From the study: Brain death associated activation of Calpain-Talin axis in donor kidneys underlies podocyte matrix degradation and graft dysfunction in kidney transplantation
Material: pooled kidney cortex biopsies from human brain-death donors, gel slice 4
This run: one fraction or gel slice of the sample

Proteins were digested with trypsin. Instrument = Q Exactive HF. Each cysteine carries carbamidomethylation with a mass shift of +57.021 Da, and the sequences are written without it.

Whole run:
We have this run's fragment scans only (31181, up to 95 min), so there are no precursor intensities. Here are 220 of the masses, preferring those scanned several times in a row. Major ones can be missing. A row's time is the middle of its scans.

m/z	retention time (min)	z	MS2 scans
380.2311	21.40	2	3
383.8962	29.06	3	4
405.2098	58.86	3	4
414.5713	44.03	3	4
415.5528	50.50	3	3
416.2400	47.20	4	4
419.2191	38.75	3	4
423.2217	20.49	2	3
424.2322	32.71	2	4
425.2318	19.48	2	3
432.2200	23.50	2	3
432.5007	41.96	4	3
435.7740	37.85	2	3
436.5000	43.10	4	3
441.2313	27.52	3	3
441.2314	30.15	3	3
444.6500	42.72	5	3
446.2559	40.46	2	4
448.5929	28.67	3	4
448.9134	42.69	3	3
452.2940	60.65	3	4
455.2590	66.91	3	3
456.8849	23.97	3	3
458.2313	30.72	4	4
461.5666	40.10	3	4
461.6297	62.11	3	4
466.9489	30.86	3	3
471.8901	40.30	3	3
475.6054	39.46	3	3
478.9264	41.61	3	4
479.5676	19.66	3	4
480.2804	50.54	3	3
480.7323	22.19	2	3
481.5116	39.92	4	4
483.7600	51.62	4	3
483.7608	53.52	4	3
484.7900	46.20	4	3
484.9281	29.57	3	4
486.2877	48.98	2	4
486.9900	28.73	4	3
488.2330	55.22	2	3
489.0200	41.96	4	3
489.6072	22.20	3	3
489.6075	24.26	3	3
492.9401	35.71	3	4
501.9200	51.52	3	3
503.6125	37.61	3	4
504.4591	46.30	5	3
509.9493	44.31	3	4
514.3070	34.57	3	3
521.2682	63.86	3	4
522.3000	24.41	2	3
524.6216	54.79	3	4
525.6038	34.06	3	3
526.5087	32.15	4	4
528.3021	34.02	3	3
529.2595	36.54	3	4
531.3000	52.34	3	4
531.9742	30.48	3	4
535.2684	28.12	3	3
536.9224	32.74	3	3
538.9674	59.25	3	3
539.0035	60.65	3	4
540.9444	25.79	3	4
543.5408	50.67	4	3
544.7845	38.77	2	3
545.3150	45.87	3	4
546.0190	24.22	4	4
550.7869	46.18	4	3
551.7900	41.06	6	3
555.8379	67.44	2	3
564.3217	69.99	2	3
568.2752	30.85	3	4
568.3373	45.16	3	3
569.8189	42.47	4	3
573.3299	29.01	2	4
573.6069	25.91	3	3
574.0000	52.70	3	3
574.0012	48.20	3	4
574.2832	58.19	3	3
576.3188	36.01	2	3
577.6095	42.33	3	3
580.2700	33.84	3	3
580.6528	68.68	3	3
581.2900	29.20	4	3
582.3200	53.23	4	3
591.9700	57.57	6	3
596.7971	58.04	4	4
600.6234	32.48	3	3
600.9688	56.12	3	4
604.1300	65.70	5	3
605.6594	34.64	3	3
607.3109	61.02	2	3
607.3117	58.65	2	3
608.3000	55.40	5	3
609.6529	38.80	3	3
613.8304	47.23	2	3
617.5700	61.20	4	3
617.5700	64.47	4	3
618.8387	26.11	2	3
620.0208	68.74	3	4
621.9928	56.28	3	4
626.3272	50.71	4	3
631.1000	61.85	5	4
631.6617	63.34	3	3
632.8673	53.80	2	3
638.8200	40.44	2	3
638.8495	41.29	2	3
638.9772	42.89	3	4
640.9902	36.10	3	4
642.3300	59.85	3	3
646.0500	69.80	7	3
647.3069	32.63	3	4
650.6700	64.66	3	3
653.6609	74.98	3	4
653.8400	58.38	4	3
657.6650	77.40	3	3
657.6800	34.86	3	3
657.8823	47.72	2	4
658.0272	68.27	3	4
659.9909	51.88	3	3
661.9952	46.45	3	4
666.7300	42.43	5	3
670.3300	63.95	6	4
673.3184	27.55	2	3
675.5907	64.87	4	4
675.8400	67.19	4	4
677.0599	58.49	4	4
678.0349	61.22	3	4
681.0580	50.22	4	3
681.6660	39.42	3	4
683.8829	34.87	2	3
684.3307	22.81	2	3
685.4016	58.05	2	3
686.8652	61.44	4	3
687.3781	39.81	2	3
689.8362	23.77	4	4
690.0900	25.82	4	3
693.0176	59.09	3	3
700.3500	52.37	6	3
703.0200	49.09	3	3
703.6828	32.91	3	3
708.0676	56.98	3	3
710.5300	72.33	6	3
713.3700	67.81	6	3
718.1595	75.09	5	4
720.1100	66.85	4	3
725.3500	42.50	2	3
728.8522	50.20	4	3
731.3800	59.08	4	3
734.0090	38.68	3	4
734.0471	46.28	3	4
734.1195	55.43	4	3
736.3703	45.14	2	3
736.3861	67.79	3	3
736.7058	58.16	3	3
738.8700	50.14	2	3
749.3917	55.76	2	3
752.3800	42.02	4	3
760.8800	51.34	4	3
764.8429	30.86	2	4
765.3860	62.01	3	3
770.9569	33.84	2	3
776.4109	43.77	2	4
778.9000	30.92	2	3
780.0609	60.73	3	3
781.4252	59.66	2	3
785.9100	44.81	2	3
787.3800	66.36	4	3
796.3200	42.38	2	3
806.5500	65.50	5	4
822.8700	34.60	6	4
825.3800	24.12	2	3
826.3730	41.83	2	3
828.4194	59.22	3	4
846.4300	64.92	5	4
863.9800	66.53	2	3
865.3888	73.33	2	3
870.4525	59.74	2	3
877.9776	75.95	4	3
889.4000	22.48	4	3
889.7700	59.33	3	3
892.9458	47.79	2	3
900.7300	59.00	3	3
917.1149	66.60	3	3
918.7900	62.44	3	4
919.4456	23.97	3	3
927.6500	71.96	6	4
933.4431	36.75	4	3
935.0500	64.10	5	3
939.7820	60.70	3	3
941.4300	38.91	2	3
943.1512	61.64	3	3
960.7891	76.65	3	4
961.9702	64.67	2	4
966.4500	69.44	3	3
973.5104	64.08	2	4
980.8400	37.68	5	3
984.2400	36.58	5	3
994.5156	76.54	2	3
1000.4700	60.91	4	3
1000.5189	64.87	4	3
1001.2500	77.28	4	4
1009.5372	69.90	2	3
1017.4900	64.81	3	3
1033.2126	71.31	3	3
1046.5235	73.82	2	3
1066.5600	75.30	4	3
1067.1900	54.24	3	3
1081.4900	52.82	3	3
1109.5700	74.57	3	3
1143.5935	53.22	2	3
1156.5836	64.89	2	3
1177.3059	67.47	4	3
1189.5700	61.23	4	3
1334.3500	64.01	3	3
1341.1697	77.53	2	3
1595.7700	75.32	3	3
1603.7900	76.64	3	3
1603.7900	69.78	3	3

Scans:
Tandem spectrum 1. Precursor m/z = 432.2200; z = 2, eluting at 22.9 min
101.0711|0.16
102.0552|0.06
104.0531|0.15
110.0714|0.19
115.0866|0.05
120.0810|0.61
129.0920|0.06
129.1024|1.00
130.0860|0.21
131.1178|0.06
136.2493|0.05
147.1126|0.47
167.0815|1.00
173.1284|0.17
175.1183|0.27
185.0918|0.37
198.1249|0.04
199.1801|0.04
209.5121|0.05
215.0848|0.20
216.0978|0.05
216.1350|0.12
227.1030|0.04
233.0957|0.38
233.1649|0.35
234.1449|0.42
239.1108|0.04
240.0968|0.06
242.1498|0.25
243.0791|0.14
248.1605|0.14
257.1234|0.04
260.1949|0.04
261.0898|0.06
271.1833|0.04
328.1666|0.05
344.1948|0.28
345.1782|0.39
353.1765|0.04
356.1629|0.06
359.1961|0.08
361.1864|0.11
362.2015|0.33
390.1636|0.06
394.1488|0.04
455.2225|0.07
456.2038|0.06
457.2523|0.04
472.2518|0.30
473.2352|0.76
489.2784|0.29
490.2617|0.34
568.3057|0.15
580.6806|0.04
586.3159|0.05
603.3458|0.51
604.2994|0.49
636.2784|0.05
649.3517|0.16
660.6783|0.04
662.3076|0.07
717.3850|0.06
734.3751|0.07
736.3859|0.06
ID: EMLQQSK
How sure: very strong
Lower-ranked matches: nothing close
Ion assignments:
Q immonium 101.0711
a1 102.0552
M immonium 104.0531
y1-H2O 129.1024
y1-NH3 130.0860
y1 147.1126
internal QS 216.0978
y2-H2O 216.1350
a2 233.0957
y2 234.1449
internal LQ 242.1498
b2-H2O 243.0791
internal QQ 257.1234
b2 261.0898
y3-H2O 344.1948
y3-NH3 345.1782
b3-H2O 356.1629
y3 362.2015
y4-H2O 472.2518
y4-NH3 473.2352
y4 490.2617
y5-NH3 586.3159
y5 603.3458

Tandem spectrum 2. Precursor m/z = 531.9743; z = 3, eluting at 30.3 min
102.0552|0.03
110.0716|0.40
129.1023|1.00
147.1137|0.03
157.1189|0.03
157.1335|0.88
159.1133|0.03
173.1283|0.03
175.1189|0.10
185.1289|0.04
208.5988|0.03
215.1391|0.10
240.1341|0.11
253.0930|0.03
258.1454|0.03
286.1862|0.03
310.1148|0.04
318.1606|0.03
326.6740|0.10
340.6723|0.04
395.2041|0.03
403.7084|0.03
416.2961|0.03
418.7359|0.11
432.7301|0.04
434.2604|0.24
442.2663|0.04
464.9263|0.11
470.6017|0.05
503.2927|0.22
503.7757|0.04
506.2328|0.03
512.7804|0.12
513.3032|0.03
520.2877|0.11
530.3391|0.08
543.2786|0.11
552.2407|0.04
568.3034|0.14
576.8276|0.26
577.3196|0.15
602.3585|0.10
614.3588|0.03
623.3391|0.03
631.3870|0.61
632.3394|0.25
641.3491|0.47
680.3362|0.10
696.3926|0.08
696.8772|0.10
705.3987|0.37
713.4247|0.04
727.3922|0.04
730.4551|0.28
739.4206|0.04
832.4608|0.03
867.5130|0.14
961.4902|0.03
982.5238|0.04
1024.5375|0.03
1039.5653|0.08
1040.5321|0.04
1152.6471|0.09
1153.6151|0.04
ID: AIKELGDHVTNLRK
How sure: very strong
Lower-ranked matches: nothing close
Ion assignments:
E immonium 102.0552
H immonium 110.0716
y1-H2O 129.1023
y1 147.1137
a2 157.1335
b2 185.1289
internal KE-H2O 240.1341
internal DH 253.0930
internal KE 258.1454
y2-NH3 286.1862
internal GDH 310.1148
y3 416.2961
b8^2 432.7301
y7^2 434.2604
b4 442.2663
y12^3 470.6017
y9^2 520.2877
y4 530.3391
y10-NH3^2 568.3034
y10^2 576.8276
y5-NH3 614.3588
y5 631.3870
y11-H2O^2 632.3394
y11^2 641.3491
y12-H2O^2 696.3926
y12-NH3^2 696.8772
y12^2 705.3987
y6-NH3 713.4247
b7 727.3922
y6 730.4551
y7 867.5130
y9 1039.5653
y10 1152.6471

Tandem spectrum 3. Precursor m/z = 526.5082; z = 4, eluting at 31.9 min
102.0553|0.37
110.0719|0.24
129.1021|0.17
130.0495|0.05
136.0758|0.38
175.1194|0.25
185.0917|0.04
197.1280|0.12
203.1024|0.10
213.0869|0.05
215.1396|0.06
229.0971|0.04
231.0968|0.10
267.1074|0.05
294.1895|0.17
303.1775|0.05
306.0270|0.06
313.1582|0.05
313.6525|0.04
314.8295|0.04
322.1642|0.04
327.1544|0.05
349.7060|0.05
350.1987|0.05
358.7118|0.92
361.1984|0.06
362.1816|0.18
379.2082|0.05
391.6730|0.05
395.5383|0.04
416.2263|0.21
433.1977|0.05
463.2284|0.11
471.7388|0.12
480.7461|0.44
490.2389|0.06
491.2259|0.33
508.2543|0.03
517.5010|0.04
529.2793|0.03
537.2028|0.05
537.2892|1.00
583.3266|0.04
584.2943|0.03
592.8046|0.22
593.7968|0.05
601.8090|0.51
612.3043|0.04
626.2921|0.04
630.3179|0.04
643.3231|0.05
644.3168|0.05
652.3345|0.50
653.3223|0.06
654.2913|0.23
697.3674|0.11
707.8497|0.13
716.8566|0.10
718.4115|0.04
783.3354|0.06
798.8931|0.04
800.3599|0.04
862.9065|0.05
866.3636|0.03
ID: QLHEYETELEDERKQR
How sure: very strong
Lower-ranked matches: nothing close
Ion assignments:
E immonium 102.0553
H immonium 110.0719
Y immonium 136.0758
y1 175.1194
internal ET-CO 203.1024
internal ET-H2O 213.0869
internal ET 231.0968
internal HE 267.1074
y4^2 294.1895
y2 303.1775
b5-H2O^2 327.1544
y5-H2O^2 349.7060
y5-NH3^2 350.1987
y5^2 358.7118
b3-H2O 361.1984
b3-NH3 362.1816
b3 379.2082
b6-H2O^2 391.6730
y6^2 416.2263
y7-H2O^2 471.7388
y7^2 480.7461
b4-H2O 490.2389
b4-NH3 491.2259
b4 508.2543
y8^2 537.2892
y9-H2O^2 592.8046
y9^2 601.8090
y10-H2O^2 643.3231
y10^2 652.3345
b5-NH3 654.2913
y11-H2O^2 707.8497
y11^2 716.8566
b6-NH3 783.3354
b6 800.3599
y13^2 862.9065

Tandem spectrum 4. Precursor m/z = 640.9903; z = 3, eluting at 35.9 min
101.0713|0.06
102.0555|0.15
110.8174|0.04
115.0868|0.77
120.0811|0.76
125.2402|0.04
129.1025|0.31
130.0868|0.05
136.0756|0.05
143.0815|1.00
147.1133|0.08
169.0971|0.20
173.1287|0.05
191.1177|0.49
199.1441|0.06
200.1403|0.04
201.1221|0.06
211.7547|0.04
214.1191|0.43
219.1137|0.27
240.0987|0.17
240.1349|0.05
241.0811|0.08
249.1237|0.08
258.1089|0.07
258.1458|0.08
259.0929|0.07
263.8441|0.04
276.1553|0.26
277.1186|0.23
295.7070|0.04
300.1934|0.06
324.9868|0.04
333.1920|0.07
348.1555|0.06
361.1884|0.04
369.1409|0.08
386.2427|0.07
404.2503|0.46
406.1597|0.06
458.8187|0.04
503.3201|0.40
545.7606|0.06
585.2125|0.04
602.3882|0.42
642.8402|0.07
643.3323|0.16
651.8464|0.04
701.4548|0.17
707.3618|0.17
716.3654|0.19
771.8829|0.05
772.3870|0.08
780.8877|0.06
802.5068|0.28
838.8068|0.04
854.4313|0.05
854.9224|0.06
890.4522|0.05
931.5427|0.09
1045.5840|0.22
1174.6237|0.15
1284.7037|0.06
ID: AAAFEEQENETVVVKEK
How sure: very strong
Lower-ranked matches: nothing close
Ion assignments:
Q immonium 101.0713
E immonium 102.0555
a2 115.0868
F immonium 120.0811
y1-H2O 129.1025
y1-NH3 130.0868
b2 143.0815
y1 147.1133
internal TV-CO 173.1287
internal AF-CO 191.1177
internal VV 199.1441
internal TV 201.1221
b3 214.1191
internal AF 219.1137
internal EQ-H2O 240.0987
internal EE-H2O 241.0811
internal FE-CO 249.1237
internal EQ 258.1089
y2-H2O 258.1458
internal EE 259.0929
y2 276.1553
internal FE 277.1186
internal TVV 300.1934
a4 333.1920
internal AFE 348.1555
b4 361.1884
y3-H2O 386.2427
y3 404.2503
internal FEE 406.1597
y4 503.3201
y5 602.3882
y11-H2O^2 642.8402
y11-NH3^2 643.3323
y11^2 651.8464
y6 701.4548
y12-H2O^2 707.3618
y12^2 716.3654
y13-H2O^2 771.8829
y13-NH3^2 772.3870
y13^2 780.8877
y7 802.5068
y14^2 854.4313
y8 931.5427
y9 1045.5840
y10 1174.6237
y11-H2O 1284.7037

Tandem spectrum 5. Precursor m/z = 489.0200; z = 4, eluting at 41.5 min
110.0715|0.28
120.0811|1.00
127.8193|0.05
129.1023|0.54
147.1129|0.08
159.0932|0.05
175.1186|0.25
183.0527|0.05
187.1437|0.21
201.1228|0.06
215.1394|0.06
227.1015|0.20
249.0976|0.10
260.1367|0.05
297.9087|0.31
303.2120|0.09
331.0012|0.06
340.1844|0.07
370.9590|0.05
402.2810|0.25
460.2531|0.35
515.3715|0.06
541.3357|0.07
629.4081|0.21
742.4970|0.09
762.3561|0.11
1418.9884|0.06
ID: FDEHQSKPEILNLVKR
How sure: strong
Lower-ranked matches: nothing close
Ion assignments:
H immonium 110.0715
F immonium 120.0811
y1 175.1186
internal PE 227.1015
y2 303.2120
internal PEI 340.1844
y3 402.2810
y4 515.3715
y9^2 541.3357
y5 629.4081
y6 742.4970

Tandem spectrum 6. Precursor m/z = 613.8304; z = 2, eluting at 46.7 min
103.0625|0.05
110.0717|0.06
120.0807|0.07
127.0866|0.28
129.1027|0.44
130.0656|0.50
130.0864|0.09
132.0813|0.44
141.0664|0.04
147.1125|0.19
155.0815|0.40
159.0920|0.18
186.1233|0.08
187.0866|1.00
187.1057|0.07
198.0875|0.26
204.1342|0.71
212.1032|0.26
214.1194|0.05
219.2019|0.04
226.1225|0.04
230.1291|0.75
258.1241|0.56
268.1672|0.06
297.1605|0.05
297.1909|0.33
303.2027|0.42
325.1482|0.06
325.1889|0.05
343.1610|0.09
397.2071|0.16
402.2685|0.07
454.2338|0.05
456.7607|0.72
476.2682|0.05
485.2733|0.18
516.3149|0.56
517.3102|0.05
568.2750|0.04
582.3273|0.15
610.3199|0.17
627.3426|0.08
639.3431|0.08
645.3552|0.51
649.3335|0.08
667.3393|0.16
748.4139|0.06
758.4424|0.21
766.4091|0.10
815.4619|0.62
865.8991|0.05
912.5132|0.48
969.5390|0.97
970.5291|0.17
ID: AWGPGLEGGVVGK
How sure: very strong
Lower-ranked matches: nothing close
Ion assignments:
internal GP-CO 127.0866
y1-H2O 129.1027
y1-NH3 130.0864
y1 147.1125
internal GP 155.0815
W immonium 159.0920
y2-H2O 186.1233
y2-NH3 187.1057
y2 204.1342
internal GPG 212.1032
internal GGV 214.1194
a2 230.1291
b2 258.1241
internal PGL 268.1672
y3 303.2027
internal GPGL 325.1889
internal EGGV 343.1610
internal PGLE 397.2071
y4 402.2685
y10^2 456.7607
y11-H2O^2 476.2682
y11^2 485.2733
y6 516.3149
y7-H2O 627.3426
y7 645.3552
y8 758.4424
y9 815.4619
y10 912.5132
y11 969.5390

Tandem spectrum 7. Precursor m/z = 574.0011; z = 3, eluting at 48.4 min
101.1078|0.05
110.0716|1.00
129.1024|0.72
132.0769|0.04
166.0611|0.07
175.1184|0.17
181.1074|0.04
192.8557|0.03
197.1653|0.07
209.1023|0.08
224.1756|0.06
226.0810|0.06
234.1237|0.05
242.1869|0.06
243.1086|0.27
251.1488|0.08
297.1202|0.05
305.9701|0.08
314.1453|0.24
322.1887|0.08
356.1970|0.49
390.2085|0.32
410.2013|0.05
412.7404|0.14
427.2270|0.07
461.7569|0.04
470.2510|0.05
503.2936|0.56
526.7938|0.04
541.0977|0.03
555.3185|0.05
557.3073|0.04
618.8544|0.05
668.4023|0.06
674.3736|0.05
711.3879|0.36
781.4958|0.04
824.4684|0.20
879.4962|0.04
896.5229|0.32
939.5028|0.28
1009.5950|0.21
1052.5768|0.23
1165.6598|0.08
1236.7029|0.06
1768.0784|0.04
ID: KLNQALLDLHALGSAR
How sure: very strong
Lower-ranked matches: nothing close
Ion assignments:
a1 101.1078
H immonium 110.0716
y1 175.1184
internal HA-CO 181.1074
internal HA 209.1023
b2-H2O 224.1756
b2 242.1869
internal NQ 243.1086
internal LH 251.1488
internal NQA 314.1453
internal LHA 322.1887
y7^2 356.1970
y4 390.2085
y8^2 412.7404
internal LNQA 427.2270
y9^2 470.2510
y5 503.2936
y10^2 526.7938
b5 555.3185
y6-NH3 557.3073
y12^2 618.8544
b6 668.4023
y13-NH3^2 674.3736
y7 711.3879
b7 781.4958
y8 824.4684
b8-NH3 879.4962
b8 896.5229
y9 939.5028
b9 1009.5950
y10 1052.5768
y11 1165.6598
y12 1236.7029

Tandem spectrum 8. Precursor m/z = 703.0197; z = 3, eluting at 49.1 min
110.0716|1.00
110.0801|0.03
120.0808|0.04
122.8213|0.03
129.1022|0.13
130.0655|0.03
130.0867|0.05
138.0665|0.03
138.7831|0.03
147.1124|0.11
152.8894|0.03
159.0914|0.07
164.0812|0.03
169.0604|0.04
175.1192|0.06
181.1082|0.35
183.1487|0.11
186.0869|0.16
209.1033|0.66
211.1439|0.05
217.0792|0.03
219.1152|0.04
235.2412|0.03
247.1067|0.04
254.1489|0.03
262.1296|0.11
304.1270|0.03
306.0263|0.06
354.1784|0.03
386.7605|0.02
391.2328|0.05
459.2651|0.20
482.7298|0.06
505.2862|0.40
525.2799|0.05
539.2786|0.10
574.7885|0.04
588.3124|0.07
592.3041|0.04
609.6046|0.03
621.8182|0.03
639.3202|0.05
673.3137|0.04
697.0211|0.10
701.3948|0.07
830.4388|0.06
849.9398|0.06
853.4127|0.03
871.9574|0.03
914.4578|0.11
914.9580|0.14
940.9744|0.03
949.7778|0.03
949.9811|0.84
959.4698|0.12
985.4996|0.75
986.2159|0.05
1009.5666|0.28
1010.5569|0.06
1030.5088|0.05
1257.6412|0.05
ID: HAAEVARDNLAEELEGVAGR
How sure: very strong
Lower-ranked matches: nothing close
Ion assignments:
H immonium 110.0716
y1 175.1192
a2 181.1082
b2 209.1033
b3-H2O 262.1296
y5 459.2651
b9^2 482.7298
b10^2 539.2786
b11^2 574.7885
y6 588.3124
b12^2 639.3202
p-H2O^3 697.0211
y7 701.3948
y8 830.4388
y16^2 849.9398
b16^2 853.4127
y17^2 914.4578
y17^2 iso1 914.9580
y18-H2O^2 940.9744
y18^2 949.9811
y9 959.4698
y19^2 985.4996
y10 1030.5088
y12 1257.6412

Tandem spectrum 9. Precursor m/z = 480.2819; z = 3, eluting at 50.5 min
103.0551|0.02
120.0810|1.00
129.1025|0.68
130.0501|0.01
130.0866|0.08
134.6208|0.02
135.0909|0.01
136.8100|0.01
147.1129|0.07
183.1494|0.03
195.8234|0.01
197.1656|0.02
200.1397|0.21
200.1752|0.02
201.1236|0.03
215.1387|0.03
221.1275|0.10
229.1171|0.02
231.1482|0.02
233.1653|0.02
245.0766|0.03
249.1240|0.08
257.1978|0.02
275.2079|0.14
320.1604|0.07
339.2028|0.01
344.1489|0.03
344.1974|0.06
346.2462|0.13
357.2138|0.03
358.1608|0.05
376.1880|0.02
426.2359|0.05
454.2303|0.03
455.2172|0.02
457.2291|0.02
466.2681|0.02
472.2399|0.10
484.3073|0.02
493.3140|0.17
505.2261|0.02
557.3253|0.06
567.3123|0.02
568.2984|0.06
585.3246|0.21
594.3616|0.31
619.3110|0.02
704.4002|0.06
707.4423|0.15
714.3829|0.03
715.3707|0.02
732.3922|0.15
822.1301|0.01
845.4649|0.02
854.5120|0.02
ID: KVEDLFLTFAKK
How sure: very strong
Lower-ranked matches: nothing close
Ion assignments:
F immonium 120.0810
y1-H2O 129.1025
y1-NH3 130.0866
y1 147.1129
internal AK 200.1397
a2 200.1752
internal VE-CO 201.1236
internal LT 215.1387
internal TF-CO 221.1275
internal VE 229.1171
internal ED 245.0766
internal TF 249.1240
y2-H2O 257.1978
y2 275.2079
internal TFA 320.1604
b3-H2O 339.2028
y3 346.2462
b3 357.2138
internal EDL 358.1608
internal DLF 376.1880
b4-H2O 454.2303
b4-NH3 455.2172
internal VEDL 457.2291
b4 472.2399
y8^2 484.3073
y4 493.3140
internal EDLF 505.2261
a5 557.3253
b5-H2O 567.3123
b5-NH3 568.2984
b5 585.3246
y5 594.3616
a6 704.4002
y6 707.4423
b6-H2O 714.3829
b6-NH3 715.3707
b6 732.3922
y7 854.5120

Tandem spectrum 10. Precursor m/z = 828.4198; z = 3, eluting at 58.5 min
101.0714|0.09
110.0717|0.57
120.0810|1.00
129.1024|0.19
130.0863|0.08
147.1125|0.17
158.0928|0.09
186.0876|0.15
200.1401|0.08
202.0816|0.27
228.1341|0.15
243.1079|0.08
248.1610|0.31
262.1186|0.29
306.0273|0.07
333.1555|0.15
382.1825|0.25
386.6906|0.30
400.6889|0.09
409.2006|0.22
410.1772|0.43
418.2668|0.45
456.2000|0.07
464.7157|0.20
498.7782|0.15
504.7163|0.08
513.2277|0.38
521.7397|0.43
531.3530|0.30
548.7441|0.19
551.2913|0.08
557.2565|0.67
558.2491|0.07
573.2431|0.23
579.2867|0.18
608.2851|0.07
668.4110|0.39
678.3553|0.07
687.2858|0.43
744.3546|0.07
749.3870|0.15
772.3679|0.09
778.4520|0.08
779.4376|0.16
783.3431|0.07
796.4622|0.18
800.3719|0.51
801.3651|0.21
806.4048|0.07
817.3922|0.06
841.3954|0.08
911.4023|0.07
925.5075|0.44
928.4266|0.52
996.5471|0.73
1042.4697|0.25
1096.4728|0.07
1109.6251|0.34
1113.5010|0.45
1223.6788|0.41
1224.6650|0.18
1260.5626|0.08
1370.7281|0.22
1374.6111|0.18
ID: SNAHYNLQNAFNLAEQHLGLTK
How sure: very strong
Lower-ranked matches: nothing close
Ion assignments:
Q immonium 101.0714
H immonium 110.0717
F immonium 120.0810
y1-H2O 129.1024
y1-NH3 130.0863
y1 147.1125
internal NA-CO 158.0928
internal NA 186.0876
internal NL-CO 200.1401
b2 202.0816
internal NL 228.1341
internal QN 243.1079
y2 248.1610
internal FN 262.1186
internal NAF 333.1555
a4 382.1825
b7^2 400.6889
b4 410.1772
y4 418.2668
b8-NH3^2 456.2000
b8^2 464.7157
y9^2 498.7782
b9-NH3^2 513.2277
b9^2 521.7397
y5 531.3530
b10-NH3^2 548.7441
b10^2 557.2565
b5 573.2431
y6 668.4110
b6 687.2858
b13^2 744.3546
a7 772.3679
y7-H2O 778.4520
y7-NH3 779.4376
b7-NH3 783.3431
y7 796.4622
b7 800.3719
b8-NH3 911.4023
y8 925.5075
b8 928.4266
y9 996.5471
b9 1042.4697
b10-NH3 1096.4728
y10 1109.6251
b10 1113.5010
y11 1223.6788
b11 1260.5626
y12 1370.7281
b12 1374.6111

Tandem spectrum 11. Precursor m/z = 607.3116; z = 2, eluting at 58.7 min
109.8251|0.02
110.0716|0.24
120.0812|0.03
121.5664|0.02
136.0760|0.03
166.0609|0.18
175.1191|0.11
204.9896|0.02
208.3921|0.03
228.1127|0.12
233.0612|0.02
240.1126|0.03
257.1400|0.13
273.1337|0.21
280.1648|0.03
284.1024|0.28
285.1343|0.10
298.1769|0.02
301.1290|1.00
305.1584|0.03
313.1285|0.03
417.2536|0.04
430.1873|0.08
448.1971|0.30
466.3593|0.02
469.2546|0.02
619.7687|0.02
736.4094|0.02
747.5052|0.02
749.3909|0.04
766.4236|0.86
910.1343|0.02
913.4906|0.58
ID: YHFPSLFFR
How sure: very strong
Lower-ranked matches: nothing close
Ion assignments:
H immonium 110.0716
F immonium 120.0812
Y immonium 136.0760
y1 175.1191
internal HF-CO 257.1400
internal PSL-H2O 280.1648
internal HF 285.1343
internal PSL 298.1769
b2 301.1290
y2-NH3 305.1584
b3-H2O 430.1873
b3 448.1971
y3 469.2546
y6-NH3 749.3909
y6 766.4236
y7 913.4906

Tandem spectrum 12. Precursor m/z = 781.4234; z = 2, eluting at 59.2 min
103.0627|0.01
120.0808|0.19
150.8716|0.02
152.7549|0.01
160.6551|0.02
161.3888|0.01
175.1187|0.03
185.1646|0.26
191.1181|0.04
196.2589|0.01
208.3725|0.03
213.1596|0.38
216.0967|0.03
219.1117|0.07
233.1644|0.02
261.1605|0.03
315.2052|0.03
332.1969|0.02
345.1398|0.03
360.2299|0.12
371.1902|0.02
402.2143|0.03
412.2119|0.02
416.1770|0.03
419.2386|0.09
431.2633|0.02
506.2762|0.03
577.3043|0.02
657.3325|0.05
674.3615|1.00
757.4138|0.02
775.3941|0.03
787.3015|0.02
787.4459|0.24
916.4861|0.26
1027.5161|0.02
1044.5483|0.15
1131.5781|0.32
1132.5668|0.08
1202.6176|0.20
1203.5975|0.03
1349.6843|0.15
ID: VLFASQEIPASPFR
How sure: very strong
Lower-ranked matches: nothing close
Ion assignments:
F immonium 120.0808
y1 175.1187
a2 185.1646
internal FA-CO 191.1181
b2 213.1596
internal SQ 216.0967
internal FA 219.1117
internal LF-CO 233.1644
internal LF 261.1605
internal LFA 332.1969
internal SQE 345.1398
b3 360.2299
internal QEI 371.1902
y3-NH3 402.2143
internal ASQE 416.1770
y3 419.2386
b4 431.2633
y4 506.2762
y5 577.3043
y6-NH3 657.3325
y6 674.3615
b7 775.3941
y7 787.4459
y8 916.4861
y9-NH3 1027.5161
y9 1044.5483
y10 1131.5781
y11 1202.6176
y12 1349.6843

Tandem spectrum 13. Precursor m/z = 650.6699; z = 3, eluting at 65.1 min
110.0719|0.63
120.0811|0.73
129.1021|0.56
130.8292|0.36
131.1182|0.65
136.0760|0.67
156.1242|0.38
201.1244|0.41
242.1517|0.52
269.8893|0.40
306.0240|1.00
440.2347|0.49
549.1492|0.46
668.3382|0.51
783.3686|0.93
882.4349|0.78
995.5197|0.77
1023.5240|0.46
ID: LQQELDDLLVDLDHQR
How sure: strong
Lower-ranked matches: nothing close
Ion assignments:
H immonium 110.0719
b2 242.1517
y3 440.2347
y5 668.3382
y6 783.3686
y7 882.4349
y8 995.5197

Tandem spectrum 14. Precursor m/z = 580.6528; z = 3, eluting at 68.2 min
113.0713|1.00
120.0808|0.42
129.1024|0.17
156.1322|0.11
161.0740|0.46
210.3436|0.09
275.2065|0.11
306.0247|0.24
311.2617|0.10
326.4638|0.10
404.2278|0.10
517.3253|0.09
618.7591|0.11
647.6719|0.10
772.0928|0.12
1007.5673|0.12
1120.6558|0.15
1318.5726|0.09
ID: GMGGAFVLVLYDEIKK
How sure: weak
Lower-ranked matches: GMGGAFVLVLYDELKK (weak)
The sequence fits with Ile and with Leu.
Ion assignments, assuming the first:
F immonium 120.0808
y1-H2O 129.1024
a2 161.0740
y2 275.2065
y4 517.3253
y8 1007.5673
y9 1120.6558

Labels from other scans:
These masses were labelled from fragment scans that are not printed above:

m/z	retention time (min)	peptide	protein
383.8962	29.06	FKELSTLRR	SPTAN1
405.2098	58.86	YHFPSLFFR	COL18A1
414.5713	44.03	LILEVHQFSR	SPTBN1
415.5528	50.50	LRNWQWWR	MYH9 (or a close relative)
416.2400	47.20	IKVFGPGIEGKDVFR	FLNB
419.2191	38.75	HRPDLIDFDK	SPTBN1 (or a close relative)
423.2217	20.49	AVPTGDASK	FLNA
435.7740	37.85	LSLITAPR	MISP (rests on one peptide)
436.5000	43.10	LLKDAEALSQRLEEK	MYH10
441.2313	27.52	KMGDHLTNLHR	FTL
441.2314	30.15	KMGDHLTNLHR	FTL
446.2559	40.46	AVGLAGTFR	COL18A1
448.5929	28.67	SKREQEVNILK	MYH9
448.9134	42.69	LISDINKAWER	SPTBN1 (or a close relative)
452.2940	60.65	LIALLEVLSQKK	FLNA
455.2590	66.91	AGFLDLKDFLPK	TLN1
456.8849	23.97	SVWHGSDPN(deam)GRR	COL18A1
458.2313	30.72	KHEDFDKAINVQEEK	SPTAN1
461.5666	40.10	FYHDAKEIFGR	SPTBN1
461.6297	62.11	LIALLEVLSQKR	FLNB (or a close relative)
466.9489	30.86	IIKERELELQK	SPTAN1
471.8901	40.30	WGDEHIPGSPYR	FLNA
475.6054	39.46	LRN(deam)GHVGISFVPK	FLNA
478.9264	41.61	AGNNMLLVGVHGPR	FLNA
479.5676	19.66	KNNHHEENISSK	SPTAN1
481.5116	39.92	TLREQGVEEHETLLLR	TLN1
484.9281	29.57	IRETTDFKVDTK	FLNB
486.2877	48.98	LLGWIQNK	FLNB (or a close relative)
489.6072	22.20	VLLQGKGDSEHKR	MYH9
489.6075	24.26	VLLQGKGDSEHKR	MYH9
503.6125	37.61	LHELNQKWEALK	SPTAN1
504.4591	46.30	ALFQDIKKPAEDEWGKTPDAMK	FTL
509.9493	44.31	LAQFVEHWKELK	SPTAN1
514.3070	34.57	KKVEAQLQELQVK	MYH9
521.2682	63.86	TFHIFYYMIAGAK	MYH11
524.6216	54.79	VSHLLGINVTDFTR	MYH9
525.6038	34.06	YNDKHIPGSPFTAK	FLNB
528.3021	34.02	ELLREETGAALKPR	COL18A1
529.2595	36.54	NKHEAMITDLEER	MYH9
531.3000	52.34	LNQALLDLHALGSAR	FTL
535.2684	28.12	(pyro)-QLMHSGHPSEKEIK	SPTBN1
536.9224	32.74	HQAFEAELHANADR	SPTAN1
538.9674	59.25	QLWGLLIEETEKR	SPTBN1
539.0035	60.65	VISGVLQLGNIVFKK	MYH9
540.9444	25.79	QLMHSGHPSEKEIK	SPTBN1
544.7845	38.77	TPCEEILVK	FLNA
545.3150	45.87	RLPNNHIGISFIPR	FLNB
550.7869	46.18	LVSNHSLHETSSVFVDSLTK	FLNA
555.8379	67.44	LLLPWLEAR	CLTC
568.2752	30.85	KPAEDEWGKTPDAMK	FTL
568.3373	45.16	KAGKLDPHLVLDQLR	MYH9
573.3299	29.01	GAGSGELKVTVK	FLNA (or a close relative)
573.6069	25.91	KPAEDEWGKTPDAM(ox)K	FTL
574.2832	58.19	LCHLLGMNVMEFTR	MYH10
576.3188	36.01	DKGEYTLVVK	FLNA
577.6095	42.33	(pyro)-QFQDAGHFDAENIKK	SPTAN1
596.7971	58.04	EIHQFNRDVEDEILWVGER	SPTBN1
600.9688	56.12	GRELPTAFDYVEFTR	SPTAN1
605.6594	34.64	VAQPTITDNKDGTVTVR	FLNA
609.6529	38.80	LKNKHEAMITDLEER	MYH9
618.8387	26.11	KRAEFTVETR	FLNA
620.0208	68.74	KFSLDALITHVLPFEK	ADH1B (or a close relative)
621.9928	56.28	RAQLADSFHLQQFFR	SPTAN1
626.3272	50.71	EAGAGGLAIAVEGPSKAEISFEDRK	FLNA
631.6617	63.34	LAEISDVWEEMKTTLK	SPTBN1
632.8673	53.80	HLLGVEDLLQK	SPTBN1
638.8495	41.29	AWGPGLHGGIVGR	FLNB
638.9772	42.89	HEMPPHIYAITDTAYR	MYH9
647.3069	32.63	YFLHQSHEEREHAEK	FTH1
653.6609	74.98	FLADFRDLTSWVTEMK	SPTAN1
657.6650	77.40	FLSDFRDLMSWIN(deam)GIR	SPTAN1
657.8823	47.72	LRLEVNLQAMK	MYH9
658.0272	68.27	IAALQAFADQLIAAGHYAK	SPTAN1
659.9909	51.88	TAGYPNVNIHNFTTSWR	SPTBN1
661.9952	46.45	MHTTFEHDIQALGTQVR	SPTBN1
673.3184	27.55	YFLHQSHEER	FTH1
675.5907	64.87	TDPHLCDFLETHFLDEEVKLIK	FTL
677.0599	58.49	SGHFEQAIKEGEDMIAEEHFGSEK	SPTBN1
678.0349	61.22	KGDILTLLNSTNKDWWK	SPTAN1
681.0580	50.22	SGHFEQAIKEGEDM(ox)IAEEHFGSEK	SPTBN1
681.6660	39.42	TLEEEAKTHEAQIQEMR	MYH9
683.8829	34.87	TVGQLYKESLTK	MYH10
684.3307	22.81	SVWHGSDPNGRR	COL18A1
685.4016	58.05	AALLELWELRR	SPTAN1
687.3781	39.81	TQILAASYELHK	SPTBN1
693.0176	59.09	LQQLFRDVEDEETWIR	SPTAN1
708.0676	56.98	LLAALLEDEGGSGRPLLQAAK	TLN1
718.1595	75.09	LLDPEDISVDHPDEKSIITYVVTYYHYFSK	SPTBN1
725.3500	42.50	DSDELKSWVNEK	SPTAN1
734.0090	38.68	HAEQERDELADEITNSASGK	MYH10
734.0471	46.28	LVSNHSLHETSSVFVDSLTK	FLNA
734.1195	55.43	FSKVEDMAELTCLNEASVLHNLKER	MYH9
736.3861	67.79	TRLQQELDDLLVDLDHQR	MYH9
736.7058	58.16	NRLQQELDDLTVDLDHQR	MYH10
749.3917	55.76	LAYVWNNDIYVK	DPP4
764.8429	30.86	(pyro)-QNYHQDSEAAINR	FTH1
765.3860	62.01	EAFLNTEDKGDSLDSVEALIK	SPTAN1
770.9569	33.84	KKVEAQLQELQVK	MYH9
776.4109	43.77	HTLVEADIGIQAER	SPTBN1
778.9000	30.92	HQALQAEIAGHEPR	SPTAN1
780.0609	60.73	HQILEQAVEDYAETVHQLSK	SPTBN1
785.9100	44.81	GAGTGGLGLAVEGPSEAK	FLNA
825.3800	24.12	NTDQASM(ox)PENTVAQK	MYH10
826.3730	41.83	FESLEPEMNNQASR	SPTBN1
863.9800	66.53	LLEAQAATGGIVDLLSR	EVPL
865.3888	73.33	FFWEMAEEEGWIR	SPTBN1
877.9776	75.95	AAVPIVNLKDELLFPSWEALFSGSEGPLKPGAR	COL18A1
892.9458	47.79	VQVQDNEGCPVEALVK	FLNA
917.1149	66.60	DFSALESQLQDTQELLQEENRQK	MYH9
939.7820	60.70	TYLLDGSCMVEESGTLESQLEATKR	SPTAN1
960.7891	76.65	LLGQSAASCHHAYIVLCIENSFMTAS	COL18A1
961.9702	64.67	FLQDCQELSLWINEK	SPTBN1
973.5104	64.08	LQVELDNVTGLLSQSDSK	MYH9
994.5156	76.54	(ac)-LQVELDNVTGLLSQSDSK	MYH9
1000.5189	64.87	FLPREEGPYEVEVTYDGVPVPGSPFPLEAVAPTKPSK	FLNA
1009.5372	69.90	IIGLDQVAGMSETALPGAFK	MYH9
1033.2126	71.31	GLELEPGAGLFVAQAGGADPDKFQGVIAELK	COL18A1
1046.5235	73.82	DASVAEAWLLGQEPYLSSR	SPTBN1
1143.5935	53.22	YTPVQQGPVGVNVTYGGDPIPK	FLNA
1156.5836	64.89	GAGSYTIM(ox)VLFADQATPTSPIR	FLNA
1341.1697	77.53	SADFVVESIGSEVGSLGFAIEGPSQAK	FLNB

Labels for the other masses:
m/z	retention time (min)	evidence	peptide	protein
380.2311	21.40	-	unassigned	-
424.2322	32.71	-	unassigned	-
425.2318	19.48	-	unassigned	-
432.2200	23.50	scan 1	EMLQQSK	HSP90AB1 (or a close relative)
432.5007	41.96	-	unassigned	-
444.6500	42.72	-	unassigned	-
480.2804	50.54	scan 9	KVEDLFLTFAKK	SPTAN1
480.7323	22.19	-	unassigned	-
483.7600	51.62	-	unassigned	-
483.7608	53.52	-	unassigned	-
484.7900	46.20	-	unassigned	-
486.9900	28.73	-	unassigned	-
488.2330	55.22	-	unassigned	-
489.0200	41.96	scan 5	FDEHQSKPEILNLVKR	COL6A3
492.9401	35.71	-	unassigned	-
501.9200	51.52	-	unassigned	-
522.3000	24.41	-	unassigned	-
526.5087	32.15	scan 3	QLHEYETELEDERKQR	MYH11
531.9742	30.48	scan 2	AIKELGDHVTNLRK	FTH1
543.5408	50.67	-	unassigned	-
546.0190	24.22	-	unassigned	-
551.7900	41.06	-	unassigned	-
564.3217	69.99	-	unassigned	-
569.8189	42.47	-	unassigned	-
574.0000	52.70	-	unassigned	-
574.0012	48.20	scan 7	KLNQALLDLHALGSAR	FTL
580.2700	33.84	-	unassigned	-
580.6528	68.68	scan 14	GMGGAFVLVLYDEIKK (I or L uncertain)	SLC25A6 (or a close relative)
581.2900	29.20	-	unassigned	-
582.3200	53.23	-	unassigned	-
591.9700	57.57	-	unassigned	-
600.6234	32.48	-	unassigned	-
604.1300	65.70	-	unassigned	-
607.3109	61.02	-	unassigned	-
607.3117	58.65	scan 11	YHFPSLFFR	COL18A1
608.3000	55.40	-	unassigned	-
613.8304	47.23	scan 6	AWGPGLEGGVVGK	FLNA
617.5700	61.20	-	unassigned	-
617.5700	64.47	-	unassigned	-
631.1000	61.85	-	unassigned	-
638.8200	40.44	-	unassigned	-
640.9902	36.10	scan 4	AAAFEEQENETVVVKEK	TLN1
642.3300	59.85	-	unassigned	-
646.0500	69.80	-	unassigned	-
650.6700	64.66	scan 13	LQQELDDLLVDLDHQR	MYH9
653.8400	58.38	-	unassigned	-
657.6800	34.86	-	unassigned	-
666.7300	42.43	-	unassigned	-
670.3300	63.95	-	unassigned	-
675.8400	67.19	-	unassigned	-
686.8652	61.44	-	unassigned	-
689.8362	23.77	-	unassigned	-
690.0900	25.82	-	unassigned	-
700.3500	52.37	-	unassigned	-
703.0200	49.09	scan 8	HAAEVARDNLAEELEGVAGR	NES
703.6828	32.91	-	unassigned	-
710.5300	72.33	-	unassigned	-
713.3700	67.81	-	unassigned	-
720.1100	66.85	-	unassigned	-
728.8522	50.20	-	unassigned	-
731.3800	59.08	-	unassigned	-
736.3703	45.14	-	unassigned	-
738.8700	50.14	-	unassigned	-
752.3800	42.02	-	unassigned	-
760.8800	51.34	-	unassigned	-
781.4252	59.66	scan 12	VLFASQEIPASPFR	FLNB
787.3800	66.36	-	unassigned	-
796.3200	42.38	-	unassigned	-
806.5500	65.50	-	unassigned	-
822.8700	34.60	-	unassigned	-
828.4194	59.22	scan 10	SNAHYNLQNAFNLAEQHLGLTK	SPTBN1
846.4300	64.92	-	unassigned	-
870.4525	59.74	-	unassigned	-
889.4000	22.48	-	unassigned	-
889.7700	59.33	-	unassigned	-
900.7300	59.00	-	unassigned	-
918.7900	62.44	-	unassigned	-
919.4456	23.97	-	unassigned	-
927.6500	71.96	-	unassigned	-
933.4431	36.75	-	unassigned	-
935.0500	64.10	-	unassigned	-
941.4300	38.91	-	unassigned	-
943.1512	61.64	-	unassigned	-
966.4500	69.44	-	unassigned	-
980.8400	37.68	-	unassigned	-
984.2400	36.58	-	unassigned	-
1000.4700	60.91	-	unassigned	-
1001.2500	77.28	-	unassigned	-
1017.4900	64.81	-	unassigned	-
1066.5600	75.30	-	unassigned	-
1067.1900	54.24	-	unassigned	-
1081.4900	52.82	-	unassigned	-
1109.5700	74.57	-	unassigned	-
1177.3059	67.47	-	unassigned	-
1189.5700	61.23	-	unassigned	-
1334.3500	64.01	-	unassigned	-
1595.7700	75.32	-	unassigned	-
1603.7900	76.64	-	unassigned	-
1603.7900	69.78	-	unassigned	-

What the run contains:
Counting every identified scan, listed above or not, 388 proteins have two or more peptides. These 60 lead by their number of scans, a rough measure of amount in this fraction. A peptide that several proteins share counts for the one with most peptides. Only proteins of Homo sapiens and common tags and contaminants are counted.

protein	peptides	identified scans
Myosin-9 (MYH9, P35579)	235	528
Spectrin beta chain, non-erythrocytic 1 (SPTBN1, Q01082)	221	507
Spectrin alpha chain, non-erythrocytic 1 (SPTAN1, Q13813)	236	481
Filamin-A (FLNA, P21333)	161	352
Filamin-B (FLNB, O75369)	173	338
Talin-1 (TLN1, Q9Y490)	174	277
Myosin-10 (MYH10, P35580)	130	195
Myosin-11 (MYH11, P35749)	118	166
Collagen alpha-3(VI) chain (COL6A3, P12111)	86	117
Nuclear mitotic apparatus protein 1 (NUMA1, Q14980)	90	107
Clathrin heavy chain 1 (CLTC, Q00610)	70	107
Cytoplasmic dynein 1 heavy chain 1 (DYNC1H1, Q14204)	91	103
Plectin (PLEC, Q15149)	95	102
Collagen alpha-1(XVIII) chain (COL18A1, P39060)	36	88
Ferritin light chain (FTL, P02792)	17	78
Desmoplakin (DSP, P15924)	67	69
Neuroblast differentiation-associated protein AHNAK (AHNAK, Q09666)	60	66
Spectrin beta chain, non-erythrocytic 2 (SPTBN2, O15020)	58	65
NAD(P) transhydrogenase, mitochondrial (NNT, Q13423)	49	64
Stalled ribosome sensor GCN1 (GCN1, Q92616)	57	60
Talin-2 (TLN2, Q9Y4G6)	50	60
Ferritin heavy chain (FTH1, P02794)	16	60
Nestin (NES, P48681)	52	58
Sodium/potassium-transporting ATPase subunit alpha-1 (ATP1A1, P05023)	40	55
Basement membrane-specific heparan sulfate proteoglycan core protein (HSPG2, P98160)	49	54
Nucleoprotein TPR (TPR, P12270)	44	53
Low-density lipoprotein receptor-related protein 2 (LRP2, P98164)	44	51
Fatty acid synthase (FASN, P49327)	45	50
Pre-mRNA-processing-splicing factor 8 (PRPF8, Q6P2Q9)	46	47
ADP/ATP translocase 3 (SLC25A6, P12236)	22	46
Keratin, type II cytoskeletal 1 (KRT1, P04264), a common contaminant	31	43
U5 small nuclear ribonucleoprotein 200 kDa helicase (SNRNP200, O75643)	40	41
DNA-dependent protein kinase catalytic subunit (PRKDC, P78527)	39	41
Fibronectin (FN1, P02751)	38	40
Dipeptidyl peptidase 4 (DPP4, P27487)	28	35
Dysferlin (DYSF, O75923)	32	34
Solute carrier family 25 member 3 (SLC25A3, Q00325)	21	33
Ubiquitin carboxyl-terminal hydrolase 9X (USP9X, Q93008)	31	32
Alpha-2-macroglobulin (A2M, P01023)	30	32
Envoplakin (EVPL, Q92817)	29	29
Agrin (AGRN, O00468)	28	29
Myosin-14 (MYH14, Q7Z406)	27	28
Coatomer subunit alpha (COPA, P53621)	25	28
Keratin, type I cytoskeletal 10 (KRT10, P13645), a common contaminant	21	28
182 kDa tankyrase-1-binding protein (TNKS1BP1, Q9C0C2)	24	24
Laminin subunit beta-1 (LAMB1, P07942)	21	24
Serine/threonine-protein kinase mTOR (MTOR, P42345)	23	23
Pyruvate kinase PKM (PKM, P14618)	21	23
Methanethiol oxidase (SELENBP1, Q13228)	17	22
Myoferlin (MYOF, Q9NZM1)	21	21
Nesprin-2 (SYNE2, Q8WXH0)	21	21
Tenascin (TNC, P24821)	19	21
All-trans-retinol dehydrogenase [NAD(+)] ADH1B (ADH1B, P00325)	16	21
Ribosome-binding protein 1 (RRBP1, Q9P2E9)	20	20
Complement C3 (C3, P01024)	19	20
Long-chain fatty acid transport protein 2 (SLC27A2, O14975)	17	20
Fructose-1,6-bisphosphatase 1 (FBP1, P09467)	15	20
Fermitin family homolog 2 (FERMT2, Q96AC1)	16	19
Cation-independent mannose-6-phosphate receptor (IGF2R, P11717)	18	18
Solute carrier family 12 member 1 (SLC12A1, Q13621)	14	18